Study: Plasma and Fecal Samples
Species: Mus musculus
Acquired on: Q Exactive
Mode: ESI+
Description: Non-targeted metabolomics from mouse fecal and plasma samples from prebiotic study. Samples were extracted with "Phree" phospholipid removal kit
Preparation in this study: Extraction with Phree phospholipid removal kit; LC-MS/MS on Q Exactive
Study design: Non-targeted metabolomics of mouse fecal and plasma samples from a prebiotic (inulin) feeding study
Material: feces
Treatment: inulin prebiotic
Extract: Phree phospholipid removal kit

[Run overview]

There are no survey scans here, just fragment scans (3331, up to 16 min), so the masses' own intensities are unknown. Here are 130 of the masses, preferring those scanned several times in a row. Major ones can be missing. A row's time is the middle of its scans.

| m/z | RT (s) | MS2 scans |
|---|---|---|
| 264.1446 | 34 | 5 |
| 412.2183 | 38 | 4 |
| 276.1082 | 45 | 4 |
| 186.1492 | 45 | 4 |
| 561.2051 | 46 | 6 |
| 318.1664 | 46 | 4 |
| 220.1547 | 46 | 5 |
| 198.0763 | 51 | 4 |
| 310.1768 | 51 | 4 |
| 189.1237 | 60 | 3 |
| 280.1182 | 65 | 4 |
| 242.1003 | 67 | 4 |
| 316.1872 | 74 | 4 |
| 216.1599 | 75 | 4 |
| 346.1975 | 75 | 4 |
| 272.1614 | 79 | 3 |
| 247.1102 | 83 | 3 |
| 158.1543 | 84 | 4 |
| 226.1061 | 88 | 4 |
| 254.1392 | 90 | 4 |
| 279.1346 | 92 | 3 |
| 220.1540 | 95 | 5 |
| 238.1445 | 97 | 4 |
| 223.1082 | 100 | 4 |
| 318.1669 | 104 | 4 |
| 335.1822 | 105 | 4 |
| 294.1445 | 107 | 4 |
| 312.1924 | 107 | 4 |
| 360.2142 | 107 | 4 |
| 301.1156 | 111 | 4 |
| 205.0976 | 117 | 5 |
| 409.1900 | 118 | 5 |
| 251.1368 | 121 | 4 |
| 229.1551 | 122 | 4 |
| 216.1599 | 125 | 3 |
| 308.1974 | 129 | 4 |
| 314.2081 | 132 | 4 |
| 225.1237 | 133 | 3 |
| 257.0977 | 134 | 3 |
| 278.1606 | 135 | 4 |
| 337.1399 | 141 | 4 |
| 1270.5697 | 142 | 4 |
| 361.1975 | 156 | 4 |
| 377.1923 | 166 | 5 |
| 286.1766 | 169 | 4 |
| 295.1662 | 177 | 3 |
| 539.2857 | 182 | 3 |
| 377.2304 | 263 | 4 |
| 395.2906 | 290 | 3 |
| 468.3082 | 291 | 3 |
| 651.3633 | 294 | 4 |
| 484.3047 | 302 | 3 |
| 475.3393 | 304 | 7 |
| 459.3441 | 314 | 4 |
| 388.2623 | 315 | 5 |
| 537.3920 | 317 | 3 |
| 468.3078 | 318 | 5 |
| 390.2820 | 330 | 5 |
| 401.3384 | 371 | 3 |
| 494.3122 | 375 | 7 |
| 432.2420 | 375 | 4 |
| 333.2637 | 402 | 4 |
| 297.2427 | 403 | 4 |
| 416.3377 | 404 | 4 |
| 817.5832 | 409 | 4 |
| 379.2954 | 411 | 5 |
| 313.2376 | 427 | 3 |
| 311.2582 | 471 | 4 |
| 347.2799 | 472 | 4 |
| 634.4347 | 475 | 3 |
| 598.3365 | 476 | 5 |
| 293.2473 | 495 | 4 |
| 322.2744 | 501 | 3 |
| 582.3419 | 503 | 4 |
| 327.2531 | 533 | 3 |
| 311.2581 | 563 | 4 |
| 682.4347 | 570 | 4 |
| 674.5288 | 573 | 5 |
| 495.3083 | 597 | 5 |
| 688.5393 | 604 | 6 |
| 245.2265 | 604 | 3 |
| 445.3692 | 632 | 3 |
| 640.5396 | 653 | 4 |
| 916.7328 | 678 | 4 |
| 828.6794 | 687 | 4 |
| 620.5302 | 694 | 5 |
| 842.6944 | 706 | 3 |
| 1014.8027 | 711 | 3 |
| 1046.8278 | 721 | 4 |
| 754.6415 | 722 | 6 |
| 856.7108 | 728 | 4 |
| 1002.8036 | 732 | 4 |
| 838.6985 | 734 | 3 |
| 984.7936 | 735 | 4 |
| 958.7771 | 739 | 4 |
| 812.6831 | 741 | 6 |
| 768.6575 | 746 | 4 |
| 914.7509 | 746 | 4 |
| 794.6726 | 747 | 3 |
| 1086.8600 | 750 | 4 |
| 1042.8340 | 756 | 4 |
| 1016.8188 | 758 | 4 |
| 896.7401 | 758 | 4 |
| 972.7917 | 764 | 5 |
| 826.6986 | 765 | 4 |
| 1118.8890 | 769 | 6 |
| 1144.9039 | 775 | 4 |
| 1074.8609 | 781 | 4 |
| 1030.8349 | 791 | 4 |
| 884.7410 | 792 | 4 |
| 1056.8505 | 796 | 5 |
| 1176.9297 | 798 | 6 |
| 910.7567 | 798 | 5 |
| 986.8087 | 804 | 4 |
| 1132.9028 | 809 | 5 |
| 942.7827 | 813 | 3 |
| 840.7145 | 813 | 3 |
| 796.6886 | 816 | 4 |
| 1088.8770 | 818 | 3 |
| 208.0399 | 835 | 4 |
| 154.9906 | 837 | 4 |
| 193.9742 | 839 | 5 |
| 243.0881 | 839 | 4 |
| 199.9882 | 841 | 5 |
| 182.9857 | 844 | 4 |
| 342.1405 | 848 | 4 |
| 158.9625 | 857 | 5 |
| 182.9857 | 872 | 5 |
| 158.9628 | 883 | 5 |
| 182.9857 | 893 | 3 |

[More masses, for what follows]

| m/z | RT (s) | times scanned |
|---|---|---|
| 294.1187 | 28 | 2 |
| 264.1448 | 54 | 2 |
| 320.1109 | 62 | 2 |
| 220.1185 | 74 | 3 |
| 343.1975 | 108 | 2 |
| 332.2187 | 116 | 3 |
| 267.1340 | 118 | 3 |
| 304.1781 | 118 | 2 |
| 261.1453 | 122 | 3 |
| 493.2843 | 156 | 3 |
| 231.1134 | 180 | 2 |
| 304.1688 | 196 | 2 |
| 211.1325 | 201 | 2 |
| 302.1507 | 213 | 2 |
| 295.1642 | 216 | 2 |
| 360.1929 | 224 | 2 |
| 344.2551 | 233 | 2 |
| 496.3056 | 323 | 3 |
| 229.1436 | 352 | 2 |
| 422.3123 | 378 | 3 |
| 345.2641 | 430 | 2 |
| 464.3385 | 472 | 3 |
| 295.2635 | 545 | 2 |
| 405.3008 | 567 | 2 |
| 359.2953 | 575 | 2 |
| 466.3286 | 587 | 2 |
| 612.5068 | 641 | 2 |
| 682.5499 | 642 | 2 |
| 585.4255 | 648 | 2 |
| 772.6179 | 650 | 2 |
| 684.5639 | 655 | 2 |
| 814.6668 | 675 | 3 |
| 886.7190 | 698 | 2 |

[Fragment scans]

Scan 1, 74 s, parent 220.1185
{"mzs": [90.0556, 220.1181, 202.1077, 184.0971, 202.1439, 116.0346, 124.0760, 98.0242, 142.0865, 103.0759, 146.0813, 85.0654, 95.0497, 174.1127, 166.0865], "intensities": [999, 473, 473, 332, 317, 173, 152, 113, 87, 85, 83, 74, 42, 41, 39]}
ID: Level 2: pantothenic acid | C9H17NO5 | [M+H]+ | CC(C)(CO)C(O)C(=O)NCCC(=O)O.
Fragment ions: m/z 220.1181 C9H18NO5+ precursor | m/z 202.1077 C9H16NO4+ | m/z 184.0971 C9H14NO3+ | m/z 174.1127 C8H16NO3+ | m/z 166.0865 C9H12NO2+ | m/z 142.0865 C7H12NO2+ | m/z 124.0760 C7H10NO+ | m/z 116.0346 C4H6NO3+ (*C(=O)NCCC(=O)O) | m/z 103.0759 C5H11O2+ (*C(O)C(C)(C)CO) | m/z 98.0242 C4H4NO2+ | m/z 95.0497 C6H7O+ | m/z 90.0556 C3H8NO2+ | m/z 85.0654 C5H9O+

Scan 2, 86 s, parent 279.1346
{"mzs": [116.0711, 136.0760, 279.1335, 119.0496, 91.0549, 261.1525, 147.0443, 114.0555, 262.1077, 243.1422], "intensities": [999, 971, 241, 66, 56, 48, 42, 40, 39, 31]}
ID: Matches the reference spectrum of tyrosyl-proline. Formula C14H18N2O4, ion [M+H]+, structure C(=O)(O)C1CCCN1C(=O)C(N)Cc1ccc(O)cc1.
Fragment ions: m/z 279.1335 C14H19N2O4+ precursor | m/z 262.1077 C14H16NO4+ | m/z 147.0443 C9H7O2+ | m/z 136.0760 C8H10NO+ tyrosine immonium | m/z 119.0496 C8H7O+ | m/z 116.0711 C5H10NO2+ (*N1CCCC1C(=O)O) | m/z 114.0555 C5H8NO2+ (*N1CCCC1C(=O)O) | m/z 91.0549 C7H7+ benzyl/tropylium

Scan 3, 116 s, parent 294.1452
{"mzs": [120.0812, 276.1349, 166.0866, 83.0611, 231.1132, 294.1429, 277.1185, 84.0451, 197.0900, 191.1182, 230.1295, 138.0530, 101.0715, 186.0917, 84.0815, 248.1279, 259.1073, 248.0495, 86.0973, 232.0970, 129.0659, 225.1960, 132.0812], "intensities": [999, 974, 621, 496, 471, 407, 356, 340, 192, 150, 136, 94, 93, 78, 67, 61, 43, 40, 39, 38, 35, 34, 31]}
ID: [M+H]+ of C14H19N3O4; a weak lead is Gln-Phe, NC(=O)CCC(N)C(=O)NC(Cc1ccccc1)C(=O)O or something close to it.
Fragment ions: m/z 294.1429 C14H20N3O4+ precursor | m/z 277.1185 C14H17N2O4+ | m/z 276.1349 C14H18N3O3+ | m/z 259.1073 C14H15N2O3+ | m/z 231.1132 C13H15N2O2+ | m/z 230.1295 C13H16N3O+ | m/z 191.1182 C11H15N2O+ | m/z 186.0917 C12H12NO+ | m/z 166.0866 C9H12NO2+ | m/z 120.0812 C8H10N+ | m/z 101.0715 C4H9N2O+ | m/z 84.0815 C5H10N+ | m/z 84.0451 C4H6NO+ | m/z 83.0611 C4H7N2+

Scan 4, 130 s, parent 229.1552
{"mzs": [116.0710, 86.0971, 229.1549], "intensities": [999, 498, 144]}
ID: [M+H]+ of C11H20N2O3; a weak lead is H-Ile-Pro-OH, CCC(C)C(N)C(=O)N1CCCC1C(=O)O or something close to it. Likely class: Carboxylic acids and derivatives.
Fragment ions: m/z 229.1549 C11H21N2O3+ precursor | m/z 116.0710 C5H10NO2+ | m/z 86.0971 C5H12N+
Candidates for C11H20N2O3 [M+H]+, with the chance of each: H-Ile-Pro-OH, CCC(C)C(N)C(=O)N1CCCC1C(=O)O 43% | Leucylproline, CC(C)CC(N)C(=O)N1CCCC1C(=O)O 24% | other 33%

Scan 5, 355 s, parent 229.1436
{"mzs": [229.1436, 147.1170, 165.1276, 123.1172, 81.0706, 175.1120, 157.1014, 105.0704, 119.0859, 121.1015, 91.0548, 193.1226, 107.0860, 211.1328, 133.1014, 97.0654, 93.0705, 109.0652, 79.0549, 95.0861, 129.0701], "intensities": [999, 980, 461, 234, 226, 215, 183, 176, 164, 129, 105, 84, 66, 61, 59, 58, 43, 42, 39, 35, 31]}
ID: Tentative: FA 12:2;O2 (C12H20O4, [M+H]+). The places of the oxygens and of any double bond are not determined. Class: fatty acid.
Fragment ions: m/z 229.1436 C12H21O4+ precursor | m/z 193.1226 C12H17O2+ | m/z 175.1120 C12H15O+ | m/z 165.1276 C11H17O+ | m/z 157.1014 C12H13+ | m/z 147.1170 C11H15+ | m/z 133.1014 C10H13+ | m/z 129.0701 C10H9+ | m/z 123.1172 C9H15+ | m/z 121.1015 C9H13+ | m/z 119.0859 C9H11+ | m/z 109.0652 C7H9O+ | m/z 107.0860 C8H11+ | m/z 105.0704 C8H9+ | m/z 97.0654 C6H9O+ | m/z 95.0861 C7H11+ | m/z 93.0705 C7H9+ | m/z 91.0548 C7H7+ | m/z 81.0706 C6H9+ | m/z 79.0549 C6H7+

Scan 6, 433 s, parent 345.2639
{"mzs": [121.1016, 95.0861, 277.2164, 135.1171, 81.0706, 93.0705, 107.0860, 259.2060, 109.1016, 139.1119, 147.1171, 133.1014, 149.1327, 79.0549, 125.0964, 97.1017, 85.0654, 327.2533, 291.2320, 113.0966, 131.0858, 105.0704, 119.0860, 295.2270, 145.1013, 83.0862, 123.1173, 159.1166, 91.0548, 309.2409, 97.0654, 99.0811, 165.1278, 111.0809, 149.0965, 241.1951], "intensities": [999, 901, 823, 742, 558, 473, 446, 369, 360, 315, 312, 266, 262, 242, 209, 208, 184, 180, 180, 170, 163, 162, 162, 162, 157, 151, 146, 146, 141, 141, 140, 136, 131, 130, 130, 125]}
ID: Tentatively the lipid FA 18:1;O3 methyl ester (C19H36O5, [M+H]+).
Fragment ions: m/z 327.2533 C19H35O4+ | m/z 295.2270 C18H31O3+ | m/z 291.2320 C19H31O2+ | m/z 277.2164 C18H29O2+ | m/z 259.2060 C18H27O+ | m/z 241.1951 C18H25+ | m/z 165.1278 C11H17O+ | m/z 159.1166 C12H15+ | m/z 149.1327 C11H17+ | m/z 149.0965 C10H13O+ | m/z 147.1171 C11H15+ | m/z 145.1013 C11H13+ | m/z 139.1119 C9H15O+ | m/z 135.1171 C10H15+ | m/z 133.1014 C10H13+ | m/z 131.0858 C10H11+ | m/z 125.0964 C8H13O+ | m/z 123.1173 C9H15+ | m/z 121.1016 C9H13+ | m/z 119.0860 C9H11+ | m/z 113.0966 C7H13O+ | m/z 111.0809 C7H11O+ | m/z 109.1016 C8H13+ | m/z 107.0860 C8H11+ | m/z 105.0704 C8H9+ | m/z 99.0811 C6H11O+ | m/z 97.1017 C7H13+ | m/z 97.0654 C6H9O+ | m/z 95.0861 C7H11+ | m/z 93.0705 C7H9+ | m/z 91.0548 C7H7+ | m/z 85.0654 C5H9O+ | m/z 83.0862 C6H11+ | m/z 81.0706 C6H9+ | m/z 79.0549 C6H7+

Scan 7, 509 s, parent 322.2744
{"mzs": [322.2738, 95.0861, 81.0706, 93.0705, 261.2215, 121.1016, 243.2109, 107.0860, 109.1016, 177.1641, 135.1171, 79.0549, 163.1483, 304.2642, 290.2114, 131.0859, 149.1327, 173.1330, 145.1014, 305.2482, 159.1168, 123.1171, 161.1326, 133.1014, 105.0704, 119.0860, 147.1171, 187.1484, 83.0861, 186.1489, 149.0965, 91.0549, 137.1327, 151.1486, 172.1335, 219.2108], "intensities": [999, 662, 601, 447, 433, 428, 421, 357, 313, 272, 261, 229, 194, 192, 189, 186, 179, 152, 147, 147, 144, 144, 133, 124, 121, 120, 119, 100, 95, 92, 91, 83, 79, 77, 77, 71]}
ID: Tentatively the lipid NAE 18:3 (C20H35NO2, [M+H]+).
Fragment ions: m/z 322.2738 C20H36NO2+ precursor | m/z 305.2482 C20H33O2+ | m/z 304.2642 C20H34NO+ | m/z 261.2215 C18H29O+ | m/z 243.2109 C18H27+ | m/z 219.2108 C16H27+ | m/z 186.1489 C10H20NO2+ | m/z 177.1641 C13H21+ | m/z 173.1330 C13H17+ | m/z 172.1335 C9H18NO2+ | m/z 163.1483 C12H19+ | m/z 161.1326 C12H17+ | m/z 159.1168 C12H15+ | m/z 151.1486 C11H19+ | m/z 149.1327 C11H17+ | m/z 149.0965 C10H13O+ | m/z 147.1171 C11H15+ | m/z 145.1014 C11H13+ | m/z 137.1327 C10H17+ | m/z 135.1171 C10H15+ | m/z 133.1014 C10H13+ | m/z 131.0859 C10H11+ | m/z 123.1171 C9H15+ | m/z 121.1016 C9H13+ | m/z 119.0860 C9H11+ | m/z 109.1016 C8H13+ | m/z 107.0860 C8H11+ | m/z 105.0704 C8H9+ | m/z 95.0861 C7H11+ | m/z 93.0705 C7H9+ | m/z 91.0549 C7H7+ | m/z 83.0861 C6H11+ | m/z 81.0706 C6H9+ | m/z 79.0549 C6H7+

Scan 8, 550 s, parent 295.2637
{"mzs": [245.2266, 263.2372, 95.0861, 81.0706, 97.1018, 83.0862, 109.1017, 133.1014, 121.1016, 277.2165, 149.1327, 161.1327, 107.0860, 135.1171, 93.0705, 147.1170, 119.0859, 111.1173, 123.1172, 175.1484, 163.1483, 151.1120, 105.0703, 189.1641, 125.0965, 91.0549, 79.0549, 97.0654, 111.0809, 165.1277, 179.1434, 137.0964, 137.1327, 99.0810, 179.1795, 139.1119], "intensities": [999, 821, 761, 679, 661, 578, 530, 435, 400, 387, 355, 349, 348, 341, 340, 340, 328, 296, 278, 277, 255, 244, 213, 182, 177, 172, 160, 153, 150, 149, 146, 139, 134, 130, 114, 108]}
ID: Tentatively the lipid FA 18:1;O methyl ester (C19H36O3, [M+H-H2O]+).
Fragment ions: m/z 263.2372 C18H31O+ | m/z 245.2266 C18H29+ | m/z 179.1795 C13H23+ | m/z 179.1434 C12H19O+ | m/z 165.1277 C11H17O+ | m/z 163.1483 C12H19+ | m/z 161.1327 C12H17+ | m/z 151.1120 C10H15O+ | m/z 149.1327 C11H17+ | m/z 147.1170 C11H15+ | m/z 139.1119 C9H15O+ | m/z 137.1327 C10H17+ | m/z 137.0964 C9H13O+ | m/z 135.1171 C10H15+ | m/z 133.1014 C10H13+ | m/z 125.0965 C8H13O+ | m/z 123.1172 C9H15+ | m/z 121.1016 C9H13+ | m/z 119.0859 C9H11+ | m/z 111.1173 C8H15+ | m/z 111.0809 C7H11O+ | m/z 109.1017 C8H13+ | m/z 107.0860 C8H11+ | m/z 105.0703 C8H9+ | m/z 99.0810 C6H11O+ | m/z 97.1018 C7H13+ | m/z 97.0654 C6H9O+ | m/z 95.0861 C7H11+ | m/z 93.0705 C7H9+ | m/z 91.0549 C7H7+ | m/z 83.0862 C6H11+ | m/z 81.0706 C6H9+ | m/z 79.0549 C6H7+

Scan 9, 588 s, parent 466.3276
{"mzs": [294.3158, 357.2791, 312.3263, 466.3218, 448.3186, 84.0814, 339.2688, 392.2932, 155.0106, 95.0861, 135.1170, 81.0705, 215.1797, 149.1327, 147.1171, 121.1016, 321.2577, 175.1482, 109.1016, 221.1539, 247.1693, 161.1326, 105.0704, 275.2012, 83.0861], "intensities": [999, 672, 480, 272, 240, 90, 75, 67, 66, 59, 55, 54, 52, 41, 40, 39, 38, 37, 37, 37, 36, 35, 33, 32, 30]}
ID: C23H48NO6P, [M+H]+: LPE O-18:1 or an isomer (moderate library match). Double-bond position and branching are not determined. Belongs to ether lysophosphatidylethanolamine.
Fragment ions: m/z 392.2932 C20H43NO4P+ | m/z 312.3263 C20H42NO+ | m/z 294.3158 C20H40N+ | m/z 155.0106 C3H8O5P+ | m/z 95.0861 C7H11+ | m/z 84.0814 C5H10N+

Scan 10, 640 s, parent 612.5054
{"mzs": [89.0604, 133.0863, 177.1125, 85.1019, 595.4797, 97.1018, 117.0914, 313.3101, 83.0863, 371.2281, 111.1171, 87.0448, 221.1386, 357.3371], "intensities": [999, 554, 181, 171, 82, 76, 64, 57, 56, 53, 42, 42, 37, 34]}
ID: [M+NH4]+ of C32H66O9; a weak lead is CCCCCCCCCCCCCCCCOCCOCCOCCOCCOCCOCCOCCOCCO or something close to it. Likely class: Organooxygen compounds.
Fragment ions: m/z 595.4797 C32H67O9+ | m/z 371.2281 C16H35O9+ | m/z 313.3101 C20H41O2+ | m/z 117.0914 C6H13O2+ | m/z 111.1171 C8H15+ | m/z 97.1018 C7H13+ | m/z 87.0448 C4H7O2+ | m/z 85.1019 C6H13+ | m/z 83.0863 C6H11+

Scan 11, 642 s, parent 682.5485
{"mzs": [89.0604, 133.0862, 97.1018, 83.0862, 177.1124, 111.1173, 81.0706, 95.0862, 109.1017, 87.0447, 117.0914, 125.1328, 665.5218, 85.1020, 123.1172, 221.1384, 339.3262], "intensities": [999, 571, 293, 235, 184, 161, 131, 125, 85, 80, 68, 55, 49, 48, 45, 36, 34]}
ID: [M+NH4]+ of C36H72O10; a weak lead is CCCCCCCCC=CCCCCCCCCOCCOCCOCCOCCOCCOCCOCCOCCOCCO or something close to it. Likely class: Organooxygen compounds.
Fragment ions: m/z 665.5218 C36H73O10+ | m/z 125.1328 C9H17+ | m/z 123.1172 C9H15+ | m/z 117.0914 C6H13O2+ | m/z 111.1173 C8H15+ | m/z 109.1017 C8H13+ | m/z 97.1018 C7H13+ | m/z 95.0862 C7H11+ | m/z 87.0447 C4H7O2+ | m/z 85.1020 C6H13+ | m/z 83.0862 C6H11+ | m/z 81.0706 C6H9+

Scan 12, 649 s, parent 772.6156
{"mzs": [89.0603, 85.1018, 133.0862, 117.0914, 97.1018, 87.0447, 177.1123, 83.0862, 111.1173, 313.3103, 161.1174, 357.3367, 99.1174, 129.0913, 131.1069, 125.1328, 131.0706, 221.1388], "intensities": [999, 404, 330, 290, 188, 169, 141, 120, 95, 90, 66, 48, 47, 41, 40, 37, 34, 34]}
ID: [M+NH4]+ of C40H82O12; a weak lead is CCCCCCCCCCCCCCCCCCOCCOCCOCCOCCOCCOCCOCCOCCOCCOCCOCCO or something close to it. Likely class: Organooxygen compounds.
Fragment ions: m/z 357.3367 C22H45O3+ | m/z 313.3103 C20H41O2+ | m/z 177.1123 C8H17O4+ | m/z 161.1174 C8H17O3+ | m/z 133.0862 C6H13O3+ | m/z 131.1069 C7H15O2+ | m/z 129.0913 C7H13O2+ | m/z 117.0914 C6H13O2+ | m/z 111.1173 C8H15+ | m/z 99.1174 C7H15+ | m/z 97.1018 C7H13+ | m/z 89.0603 C4H9O2+ | m/z 87.0447 C4H7O2+ | m/z 85.1018 C6H13+ | m/z 83.0862 C6H11+

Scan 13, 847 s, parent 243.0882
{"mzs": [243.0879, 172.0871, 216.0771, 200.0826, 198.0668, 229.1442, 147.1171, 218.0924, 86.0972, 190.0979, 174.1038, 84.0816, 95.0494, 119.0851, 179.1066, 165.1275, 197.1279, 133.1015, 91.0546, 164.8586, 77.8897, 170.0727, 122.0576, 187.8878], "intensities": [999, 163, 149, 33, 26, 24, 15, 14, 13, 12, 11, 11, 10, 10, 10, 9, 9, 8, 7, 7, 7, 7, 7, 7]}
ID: [M+H]+ of C12H10N4O2: lumichrome, Cc1cc2nc3[nH]c(=O)[nH]c(=O)c3nc2cc1C, or an isomer much like it. Likely class: Pteridines and derivatives.
Fragment ions: m/z 243.0879 C12H11N4O2+ precursor | m/z 216.0771 C11H10N3O2+ | m/z 200.0826 C11H10N3O+ | m/z 198.0668 C11H8N3O+ | m/z 172.0871 C10H10N3+ | m/z 119.0851 C9H11+ | m/z 95.0494 C6H7O+ | m/z 91.0546 C7H7+
Candidates for C12H10N4O2 [M+H]+, with the chance of each: lumichrome, Cc1cc2nc3[nH]c(=O)[nH]c(=O)c3nc2cc1C 46% | other 54%

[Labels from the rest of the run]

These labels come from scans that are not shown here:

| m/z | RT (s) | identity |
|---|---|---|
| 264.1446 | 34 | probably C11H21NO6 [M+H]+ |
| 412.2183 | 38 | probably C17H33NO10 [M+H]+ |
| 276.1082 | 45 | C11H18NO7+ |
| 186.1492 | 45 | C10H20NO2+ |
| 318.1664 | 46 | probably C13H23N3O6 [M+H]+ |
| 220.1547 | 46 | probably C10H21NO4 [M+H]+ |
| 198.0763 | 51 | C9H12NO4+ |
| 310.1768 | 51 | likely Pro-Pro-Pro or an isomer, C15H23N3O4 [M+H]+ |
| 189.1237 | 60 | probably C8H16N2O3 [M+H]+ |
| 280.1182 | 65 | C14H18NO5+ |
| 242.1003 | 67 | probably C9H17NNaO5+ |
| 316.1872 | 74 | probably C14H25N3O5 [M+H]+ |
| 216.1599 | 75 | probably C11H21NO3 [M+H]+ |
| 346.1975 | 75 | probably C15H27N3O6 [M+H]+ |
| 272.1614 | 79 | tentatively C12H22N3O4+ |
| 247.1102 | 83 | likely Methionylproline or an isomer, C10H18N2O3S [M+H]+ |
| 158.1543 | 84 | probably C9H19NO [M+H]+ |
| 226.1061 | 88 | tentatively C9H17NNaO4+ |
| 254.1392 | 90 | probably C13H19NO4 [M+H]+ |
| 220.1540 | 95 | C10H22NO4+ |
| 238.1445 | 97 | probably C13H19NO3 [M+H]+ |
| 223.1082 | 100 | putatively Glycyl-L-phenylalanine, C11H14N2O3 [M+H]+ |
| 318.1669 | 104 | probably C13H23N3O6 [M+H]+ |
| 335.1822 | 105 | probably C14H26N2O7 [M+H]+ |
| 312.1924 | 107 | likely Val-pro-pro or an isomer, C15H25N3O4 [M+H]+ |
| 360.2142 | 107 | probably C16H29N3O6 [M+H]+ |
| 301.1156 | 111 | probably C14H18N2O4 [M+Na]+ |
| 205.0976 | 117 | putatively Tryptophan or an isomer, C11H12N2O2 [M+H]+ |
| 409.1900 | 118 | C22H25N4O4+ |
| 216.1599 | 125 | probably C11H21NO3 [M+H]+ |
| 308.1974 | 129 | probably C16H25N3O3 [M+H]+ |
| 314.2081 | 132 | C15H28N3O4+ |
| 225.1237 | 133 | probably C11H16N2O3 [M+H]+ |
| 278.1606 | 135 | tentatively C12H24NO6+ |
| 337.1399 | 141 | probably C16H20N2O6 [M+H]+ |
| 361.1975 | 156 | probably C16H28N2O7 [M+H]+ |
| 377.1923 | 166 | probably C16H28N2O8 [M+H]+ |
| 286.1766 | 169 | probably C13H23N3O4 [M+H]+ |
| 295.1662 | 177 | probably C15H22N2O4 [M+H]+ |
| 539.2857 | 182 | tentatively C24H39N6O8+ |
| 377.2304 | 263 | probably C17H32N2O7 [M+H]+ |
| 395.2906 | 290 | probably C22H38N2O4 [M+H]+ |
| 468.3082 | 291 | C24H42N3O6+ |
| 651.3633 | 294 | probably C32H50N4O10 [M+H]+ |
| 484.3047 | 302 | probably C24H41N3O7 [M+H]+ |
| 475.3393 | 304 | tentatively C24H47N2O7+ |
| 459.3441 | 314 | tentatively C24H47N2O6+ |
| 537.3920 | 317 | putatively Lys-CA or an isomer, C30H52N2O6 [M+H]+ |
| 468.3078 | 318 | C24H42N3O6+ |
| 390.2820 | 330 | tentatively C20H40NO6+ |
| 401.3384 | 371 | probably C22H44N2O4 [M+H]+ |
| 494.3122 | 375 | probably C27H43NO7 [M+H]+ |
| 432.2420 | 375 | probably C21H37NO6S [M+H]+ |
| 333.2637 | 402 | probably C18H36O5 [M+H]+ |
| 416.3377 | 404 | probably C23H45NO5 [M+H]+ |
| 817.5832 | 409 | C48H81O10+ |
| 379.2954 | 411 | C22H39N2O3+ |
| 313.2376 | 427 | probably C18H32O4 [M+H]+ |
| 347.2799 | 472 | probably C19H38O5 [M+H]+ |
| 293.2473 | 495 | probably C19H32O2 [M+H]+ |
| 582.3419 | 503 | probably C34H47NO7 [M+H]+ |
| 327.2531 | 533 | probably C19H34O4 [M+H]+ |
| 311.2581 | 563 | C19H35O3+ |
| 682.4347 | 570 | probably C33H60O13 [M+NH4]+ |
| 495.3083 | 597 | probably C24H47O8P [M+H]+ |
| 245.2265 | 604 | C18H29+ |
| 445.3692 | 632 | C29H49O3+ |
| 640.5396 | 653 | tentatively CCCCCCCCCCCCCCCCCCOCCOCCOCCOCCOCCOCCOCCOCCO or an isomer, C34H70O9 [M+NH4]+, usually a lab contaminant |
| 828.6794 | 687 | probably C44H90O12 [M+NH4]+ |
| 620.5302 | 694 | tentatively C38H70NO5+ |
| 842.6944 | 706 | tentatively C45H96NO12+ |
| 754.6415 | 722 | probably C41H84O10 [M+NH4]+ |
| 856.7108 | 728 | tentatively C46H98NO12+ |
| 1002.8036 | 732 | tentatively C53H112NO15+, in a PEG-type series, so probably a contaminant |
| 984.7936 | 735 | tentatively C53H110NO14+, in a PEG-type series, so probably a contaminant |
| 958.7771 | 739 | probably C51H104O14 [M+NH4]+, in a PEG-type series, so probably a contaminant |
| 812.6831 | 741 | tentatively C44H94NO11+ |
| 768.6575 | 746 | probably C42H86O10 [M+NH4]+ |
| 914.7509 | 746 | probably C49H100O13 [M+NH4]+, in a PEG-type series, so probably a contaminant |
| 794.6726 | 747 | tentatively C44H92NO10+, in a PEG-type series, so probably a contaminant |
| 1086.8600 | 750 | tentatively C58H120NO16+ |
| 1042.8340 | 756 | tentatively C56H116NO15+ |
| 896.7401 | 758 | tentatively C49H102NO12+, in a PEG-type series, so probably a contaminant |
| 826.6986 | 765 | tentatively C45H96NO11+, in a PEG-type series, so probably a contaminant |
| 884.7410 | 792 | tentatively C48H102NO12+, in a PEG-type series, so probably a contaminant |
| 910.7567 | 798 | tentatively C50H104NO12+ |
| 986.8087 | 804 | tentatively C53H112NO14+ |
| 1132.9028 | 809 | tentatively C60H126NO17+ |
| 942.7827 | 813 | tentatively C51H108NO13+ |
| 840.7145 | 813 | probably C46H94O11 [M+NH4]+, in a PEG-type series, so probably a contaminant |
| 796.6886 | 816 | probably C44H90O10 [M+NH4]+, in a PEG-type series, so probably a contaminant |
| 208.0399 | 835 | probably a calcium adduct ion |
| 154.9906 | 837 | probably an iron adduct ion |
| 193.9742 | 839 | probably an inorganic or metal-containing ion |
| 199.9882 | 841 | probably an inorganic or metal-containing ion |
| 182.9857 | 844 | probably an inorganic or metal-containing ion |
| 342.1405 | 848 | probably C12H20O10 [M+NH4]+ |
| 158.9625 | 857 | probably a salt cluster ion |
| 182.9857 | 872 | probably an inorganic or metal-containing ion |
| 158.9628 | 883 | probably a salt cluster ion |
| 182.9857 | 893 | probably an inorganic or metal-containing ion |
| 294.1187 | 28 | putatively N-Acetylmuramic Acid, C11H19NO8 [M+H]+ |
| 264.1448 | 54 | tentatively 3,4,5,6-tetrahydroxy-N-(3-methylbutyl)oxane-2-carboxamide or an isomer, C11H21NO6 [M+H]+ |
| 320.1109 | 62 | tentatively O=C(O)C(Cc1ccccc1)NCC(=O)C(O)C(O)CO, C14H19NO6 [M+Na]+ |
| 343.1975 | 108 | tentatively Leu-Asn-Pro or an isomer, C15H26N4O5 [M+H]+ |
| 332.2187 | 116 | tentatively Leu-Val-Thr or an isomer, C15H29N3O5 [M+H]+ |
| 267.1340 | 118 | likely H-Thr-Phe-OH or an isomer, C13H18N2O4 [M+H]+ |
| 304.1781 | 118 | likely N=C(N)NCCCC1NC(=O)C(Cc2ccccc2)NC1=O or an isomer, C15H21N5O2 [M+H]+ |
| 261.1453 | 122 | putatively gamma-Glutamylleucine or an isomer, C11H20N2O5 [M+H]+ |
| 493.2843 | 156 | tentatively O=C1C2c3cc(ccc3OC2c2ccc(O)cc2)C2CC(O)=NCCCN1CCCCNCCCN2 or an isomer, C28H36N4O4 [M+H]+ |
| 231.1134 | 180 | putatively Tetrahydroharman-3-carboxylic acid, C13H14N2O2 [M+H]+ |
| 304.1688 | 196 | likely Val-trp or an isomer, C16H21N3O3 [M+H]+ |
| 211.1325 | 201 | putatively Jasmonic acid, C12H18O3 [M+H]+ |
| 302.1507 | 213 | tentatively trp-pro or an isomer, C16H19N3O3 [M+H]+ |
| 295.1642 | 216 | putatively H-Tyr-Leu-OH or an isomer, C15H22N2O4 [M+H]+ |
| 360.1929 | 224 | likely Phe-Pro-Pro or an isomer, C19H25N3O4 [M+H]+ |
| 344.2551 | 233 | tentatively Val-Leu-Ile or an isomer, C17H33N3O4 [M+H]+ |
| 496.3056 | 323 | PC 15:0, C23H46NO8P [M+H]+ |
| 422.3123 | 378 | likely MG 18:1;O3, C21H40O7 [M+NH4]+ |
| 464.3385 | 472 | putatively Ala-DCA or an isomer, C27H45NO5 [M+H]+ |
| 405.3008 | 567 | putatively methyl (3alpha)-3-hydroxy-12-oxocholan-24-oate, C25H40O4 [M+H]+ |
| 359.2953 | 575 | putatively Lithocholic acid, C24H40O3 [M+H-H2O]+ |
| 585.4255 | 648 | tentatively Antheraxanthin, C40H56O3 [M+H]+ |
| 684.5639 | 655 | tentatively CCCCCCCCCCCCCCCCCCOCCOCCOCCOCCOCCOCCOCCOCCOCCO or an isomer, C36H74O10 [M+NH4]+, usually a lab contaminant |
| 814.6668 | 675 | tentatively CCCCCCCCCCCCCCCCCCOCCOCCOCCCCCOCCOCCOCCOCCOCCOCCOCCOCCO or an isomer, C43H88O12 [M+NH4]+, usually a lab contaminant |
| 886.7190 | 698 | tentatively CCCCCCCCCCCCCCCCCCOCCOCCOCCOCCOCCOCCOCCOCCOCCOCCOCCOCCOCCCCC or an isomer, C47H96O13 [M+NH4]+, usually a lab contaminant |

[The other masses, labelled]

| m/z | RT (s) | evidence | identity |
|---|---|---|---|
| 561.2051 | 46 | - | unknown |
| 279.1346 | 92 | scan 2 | putatively tyrosyl-proline, C14H18N2O4 [M+H]+ |
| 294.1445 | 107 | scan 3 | tentatively Gln-Phe or an isomer, C14H19N3O4 [M+H]+ |
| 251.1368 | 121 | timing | probably [M+Na]+ of the molecule that gives 229.1551 (tentatively H-Ile-Pro-OH or an isomer) |
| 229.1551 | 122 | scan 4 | tentatively H-Ile-Pro-OH or an isomer, C11H20N2O3 [M+H]+ |
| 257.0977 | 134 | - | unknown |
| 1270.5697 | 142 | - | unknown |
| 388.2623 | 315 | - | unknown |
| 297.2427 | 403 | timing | probably [M+H-2H2O]+ of the molecule that gives 333.2637 (C18H36O5) |
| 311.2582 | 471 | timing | probably [M+H-2H2O]+ of the molecule that gives 347.2799 (C19H38O5) |
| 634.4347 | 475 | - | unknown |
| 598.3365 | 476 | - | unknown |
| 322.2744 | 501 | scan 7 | tentatively NAE 18:3, C20H35NO2 [M+H]+ |
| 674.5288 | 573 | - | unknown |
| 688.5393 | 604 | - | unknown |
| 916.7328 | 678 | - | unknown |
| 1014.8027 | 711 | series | likely an ethoxylated polymer, in a series with steps of C2H4O |
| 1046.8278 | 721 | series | likely an ethoxylated polymer, in a series with steps of C2H4O |
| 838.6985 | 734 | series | likely an ethoxylated polymer, in a series with steps of C2H4O |
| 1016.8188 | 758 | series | likely an ethoxylated polymer, in a series with steps of C2H4O |
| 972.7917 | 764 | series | likely an ethoxylated polymer, in a series with steps of C2H4O |
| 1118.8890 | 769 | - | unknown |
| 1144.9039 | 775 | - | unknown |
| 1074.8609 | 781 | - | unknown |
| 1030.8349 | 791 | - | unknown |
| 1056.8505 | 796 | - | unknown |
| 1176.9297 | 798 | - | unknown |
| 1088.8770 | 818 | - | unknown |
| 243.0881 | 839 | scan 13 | lumichrome or an isomer, C12H10N4O2 [M+H]+ |
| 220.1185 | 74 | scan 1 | putatively pantothenic acid, C9H17NO5 [M+H]+ |
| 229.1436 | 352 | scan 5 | tentatively FA 12:2;O2 or an isomer, C12H20O4 [M+H]+ |
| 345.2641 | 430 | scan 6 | tentatively FA 18:1;O3 methyl ester, C19H36O5 [M+H]+ |
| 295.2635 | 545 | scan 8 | tentatively FA 18:1;O methyl ester, C19H36O3 [M+H-H2O]+ |
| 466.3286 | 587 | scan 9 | tentatively LPE O-18:1 or an isomer, C23H48NO6P [M+H]+ |
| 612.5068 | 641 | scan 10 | tentatively CCCCCCCCCCCCCCCCOCCOCCOCCOCCOCCOCCOCCOCCO or an isomer, C32H66O9 [M+NH4]+, usually a lab contaminant |
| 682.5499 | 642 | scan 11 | tentatively CCCCCCCCC=CCCCCCCCCOCCOCCOCCOCCOCCOCCOCCOCCOCCO or an isomer, C36H72O10 [M+NH4]+, usually a lab contaminant |
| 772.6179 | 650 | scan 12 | tentatively CCCCCCCCCCCCCCCCCCOCCOCCOCCOCCOCCOCCOCCOCCOCCOCCOCCO or an isomer, C40H82O12 [M+NH4]+, usually a lab contaminant |

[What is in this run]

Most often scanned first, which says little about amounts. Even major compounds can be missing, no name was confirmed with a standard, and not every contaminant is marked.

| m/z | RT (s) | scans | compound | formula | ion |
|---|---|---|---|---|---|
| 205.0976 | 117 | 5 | putatively Tryptophan or an isomer | C11H12N2O2 | [M+H]+ |
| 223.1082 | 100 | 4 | putatively Glycyl-L-phenylalanine | C11H14N2O3 | [M+H]+ |
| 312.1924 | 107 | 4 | likely Val-pro-pro or an isomer | C15H25N3O4 | [M+H]+ |
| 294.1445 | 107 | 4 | tentatively Gln-Phe or an isomer | C14H19N3O4 | [M+H]+ |
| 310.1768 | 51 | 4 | likely Pro-Pro-Pro or an isomer | C15H23N3O4 | [M+H]+ |
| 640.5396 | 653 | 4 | tentatively CCCCCCCCCCCCCCCCCCOCCOCCOCCOCCOCCOCCOCCOCCO or an isomer, usually a lab contaminant | C34H70O9 | [M+NH4]+ |
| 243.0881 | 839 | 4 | lumichrome or an isomer | C12H10N4O2 | [M+H]+ |
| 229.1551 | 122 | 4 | tentatively H-Ile-Pro-OH or an isomer | C11H20N2O3 | [M+H]+ |
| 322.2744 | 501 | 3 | tentatively NAE 18:3 | C20H35NO2 | [M+H]+ |
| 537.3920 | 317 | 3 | putatively Lys-CA or an isomer | C30H52N2O6 | [M+H]+ |
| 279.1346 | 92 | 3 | putatively tyrosyl-proline | C14H18N2O4 | [M+H]+ |
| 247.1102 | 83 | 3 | likely Methionylproline or an isomer | C10H18N2O3S | [M+H]+ |
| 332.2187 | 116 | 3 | tentatively Leu-Val-Thr or an isomer | C15H29N3O5 | [M+H]+ |
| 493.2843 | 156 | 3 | tentatively O=C1C2c3cc(ccc3OC2c2ccc(O)cc2)C2CC(O)=NCCCN1CCCCNCCCN2 or an isomer | C28H36N4O4 | [M+H]+ |
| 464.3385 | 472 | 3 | putatively Ala-DCA or an isomer | C27H45NO5 | [M+H]+ |
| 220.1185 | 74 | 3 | putatively pantothenic acid | C9H17NO5 | [M+H]+ |
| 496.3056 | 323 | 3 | PC 15:0 | C23H46NO8P | [M+H]+ |
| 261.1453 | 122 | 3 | putatively gamma-Glutamylleucine or an isomer | C11H20N2O5 | [M+H]+ |
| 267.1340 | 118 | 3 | likely H-Thr-Phe-OH or an isomer | C13H18N2O4 | [M+H]+ |
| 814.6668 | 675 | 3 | tentatively CCCCCCCCCCCCCCCCCCOCCOCCOCCCCCOCCOCCOCCOCCOCCOCCOCCOCCO or an isomer, usually a lab contaminant | C43H88O12 | [M+NH4]+ |
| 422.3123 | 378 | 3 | likely MG 18:1;O3 | C21H40O7 | [M+NH4]+ |
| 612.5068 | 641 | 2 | tentatively CCCCCCCCCCCCCCCCOCCOCCOCCOCCOCCOCCOCCOCCO or an isomer, usually a lab contaminant | C32H66O9 | [M+NH4]+ |
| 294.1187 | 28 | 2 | putatively N-Acetylmuramic Acid | C11H19NO8 | [M+H]+ |
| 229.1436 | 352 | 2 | tentatively FA 12:2;O2 or an isomer | C12H20O4 | [M+H]+ |
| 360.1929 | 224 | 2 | likely Phe-Pro-Pro or an isomer | C19H25N3O4 | [M+H]+ |
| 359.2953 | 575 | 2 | putatively Lithocholic acid | C24H40O3 | [M+H-H2O]+ |
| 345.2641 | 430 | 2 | tentatively FA 18:1;O3 methyl ester | C19H36O5 | [M+H]+ |
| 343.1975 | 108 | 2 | tentatively Leu-Asn-Pro or an isomer | C15H26N4O5 | [M+H]+ |
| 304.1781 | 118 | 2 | likely N=C(N)NCCCC1NC(=O)C(Cc2ccccc2)NC1=O or an isomer | C15H21N5O2 | [M+H]+ |
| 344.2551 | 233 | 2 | tentatively Val-Leu-Ile or an isomer | C17H33N3O4 | [M+H]+ |
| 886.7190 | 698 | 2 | tentatively CCCCCCCCCCCCCCCCCCOCCOCCOCCOCCOCCOCCOCCOCCOCCOCCOCCOCCOCCCCC or an isomer, usually a lab contaminant | C47H96O13 | [M+NH4]+ |
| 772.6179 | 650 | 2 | tentatively CCCCCCCCCCCCCCCCCCOCCOCCOCCOCCOCCOCCOCCOCCOCCOCCOCCO or an isomer, usually a lab contaminant | C40H82O12 | [M+NH4]+ |
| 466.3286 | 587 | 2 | tentatively LPE O-18:1 or an isomer | C23H48NO6P | [M+H]+ |
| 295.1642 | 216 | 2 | putatively H-Tyr-Leu-OH or an isomer | C15H22N2O4 | [M+H]+ |
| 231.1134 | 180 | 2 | putatively Tetrahydroharman-3-carboxylic acid | C13H14N2O2 | [M+H]+ |
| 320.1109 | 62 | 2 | tentatively O=C(O)C(Cc1ccccc1)NCC(=O)C(O)C(O)CO | C14H19NO6 | [M+Na]+ |
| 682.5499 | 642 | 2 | tentatively CCCCCCCCC=CCCCCCCCCOCCOCCOCCOCCOCCOCCOCCOCCOCCO or an isomer, usually a lab contaminant | C36H72O10 | [M+NH4]+ |
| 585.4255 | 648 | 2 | tentatively Antheraxanthin | C40H56O3 | [M+H]+ |
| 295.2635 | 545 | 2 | tentatively FA 18:1;O methyl ester | C19H36O3 | [M+H-H2O]+ |
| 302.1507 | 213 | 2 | tentatively trp-pro or an isomer | C16H19N3O3 | [M+H]+ |
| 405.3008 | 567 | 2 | putatively methyl (3alpha)-3-hydroxy-12-oxocholan-24-oate | C25H40O4 | [M+H]+ |
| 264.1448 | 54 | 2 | tentatively 3,4,5,6-tetrahydroxy-N-(3-methylbutyl)oxane-2-carboxamide or an isomer | C11H21NO6 | [M+H]+ |
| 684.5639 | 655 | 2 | tentatively CCCCCCCCCCCCCCCCCCOCCOCCOCCOCCOCCOCCOCCOCCOCCO or an isomer, usually a lab contaminant | C36H74O10 | [M+NH4]+ |
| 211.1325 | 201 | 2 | putatively Jasmonic acid | C12H18O3 | [M+H]+ |
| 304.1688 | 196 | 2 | likely Val-trp or an isomer | C16H21N3O3 | [M+H]+ |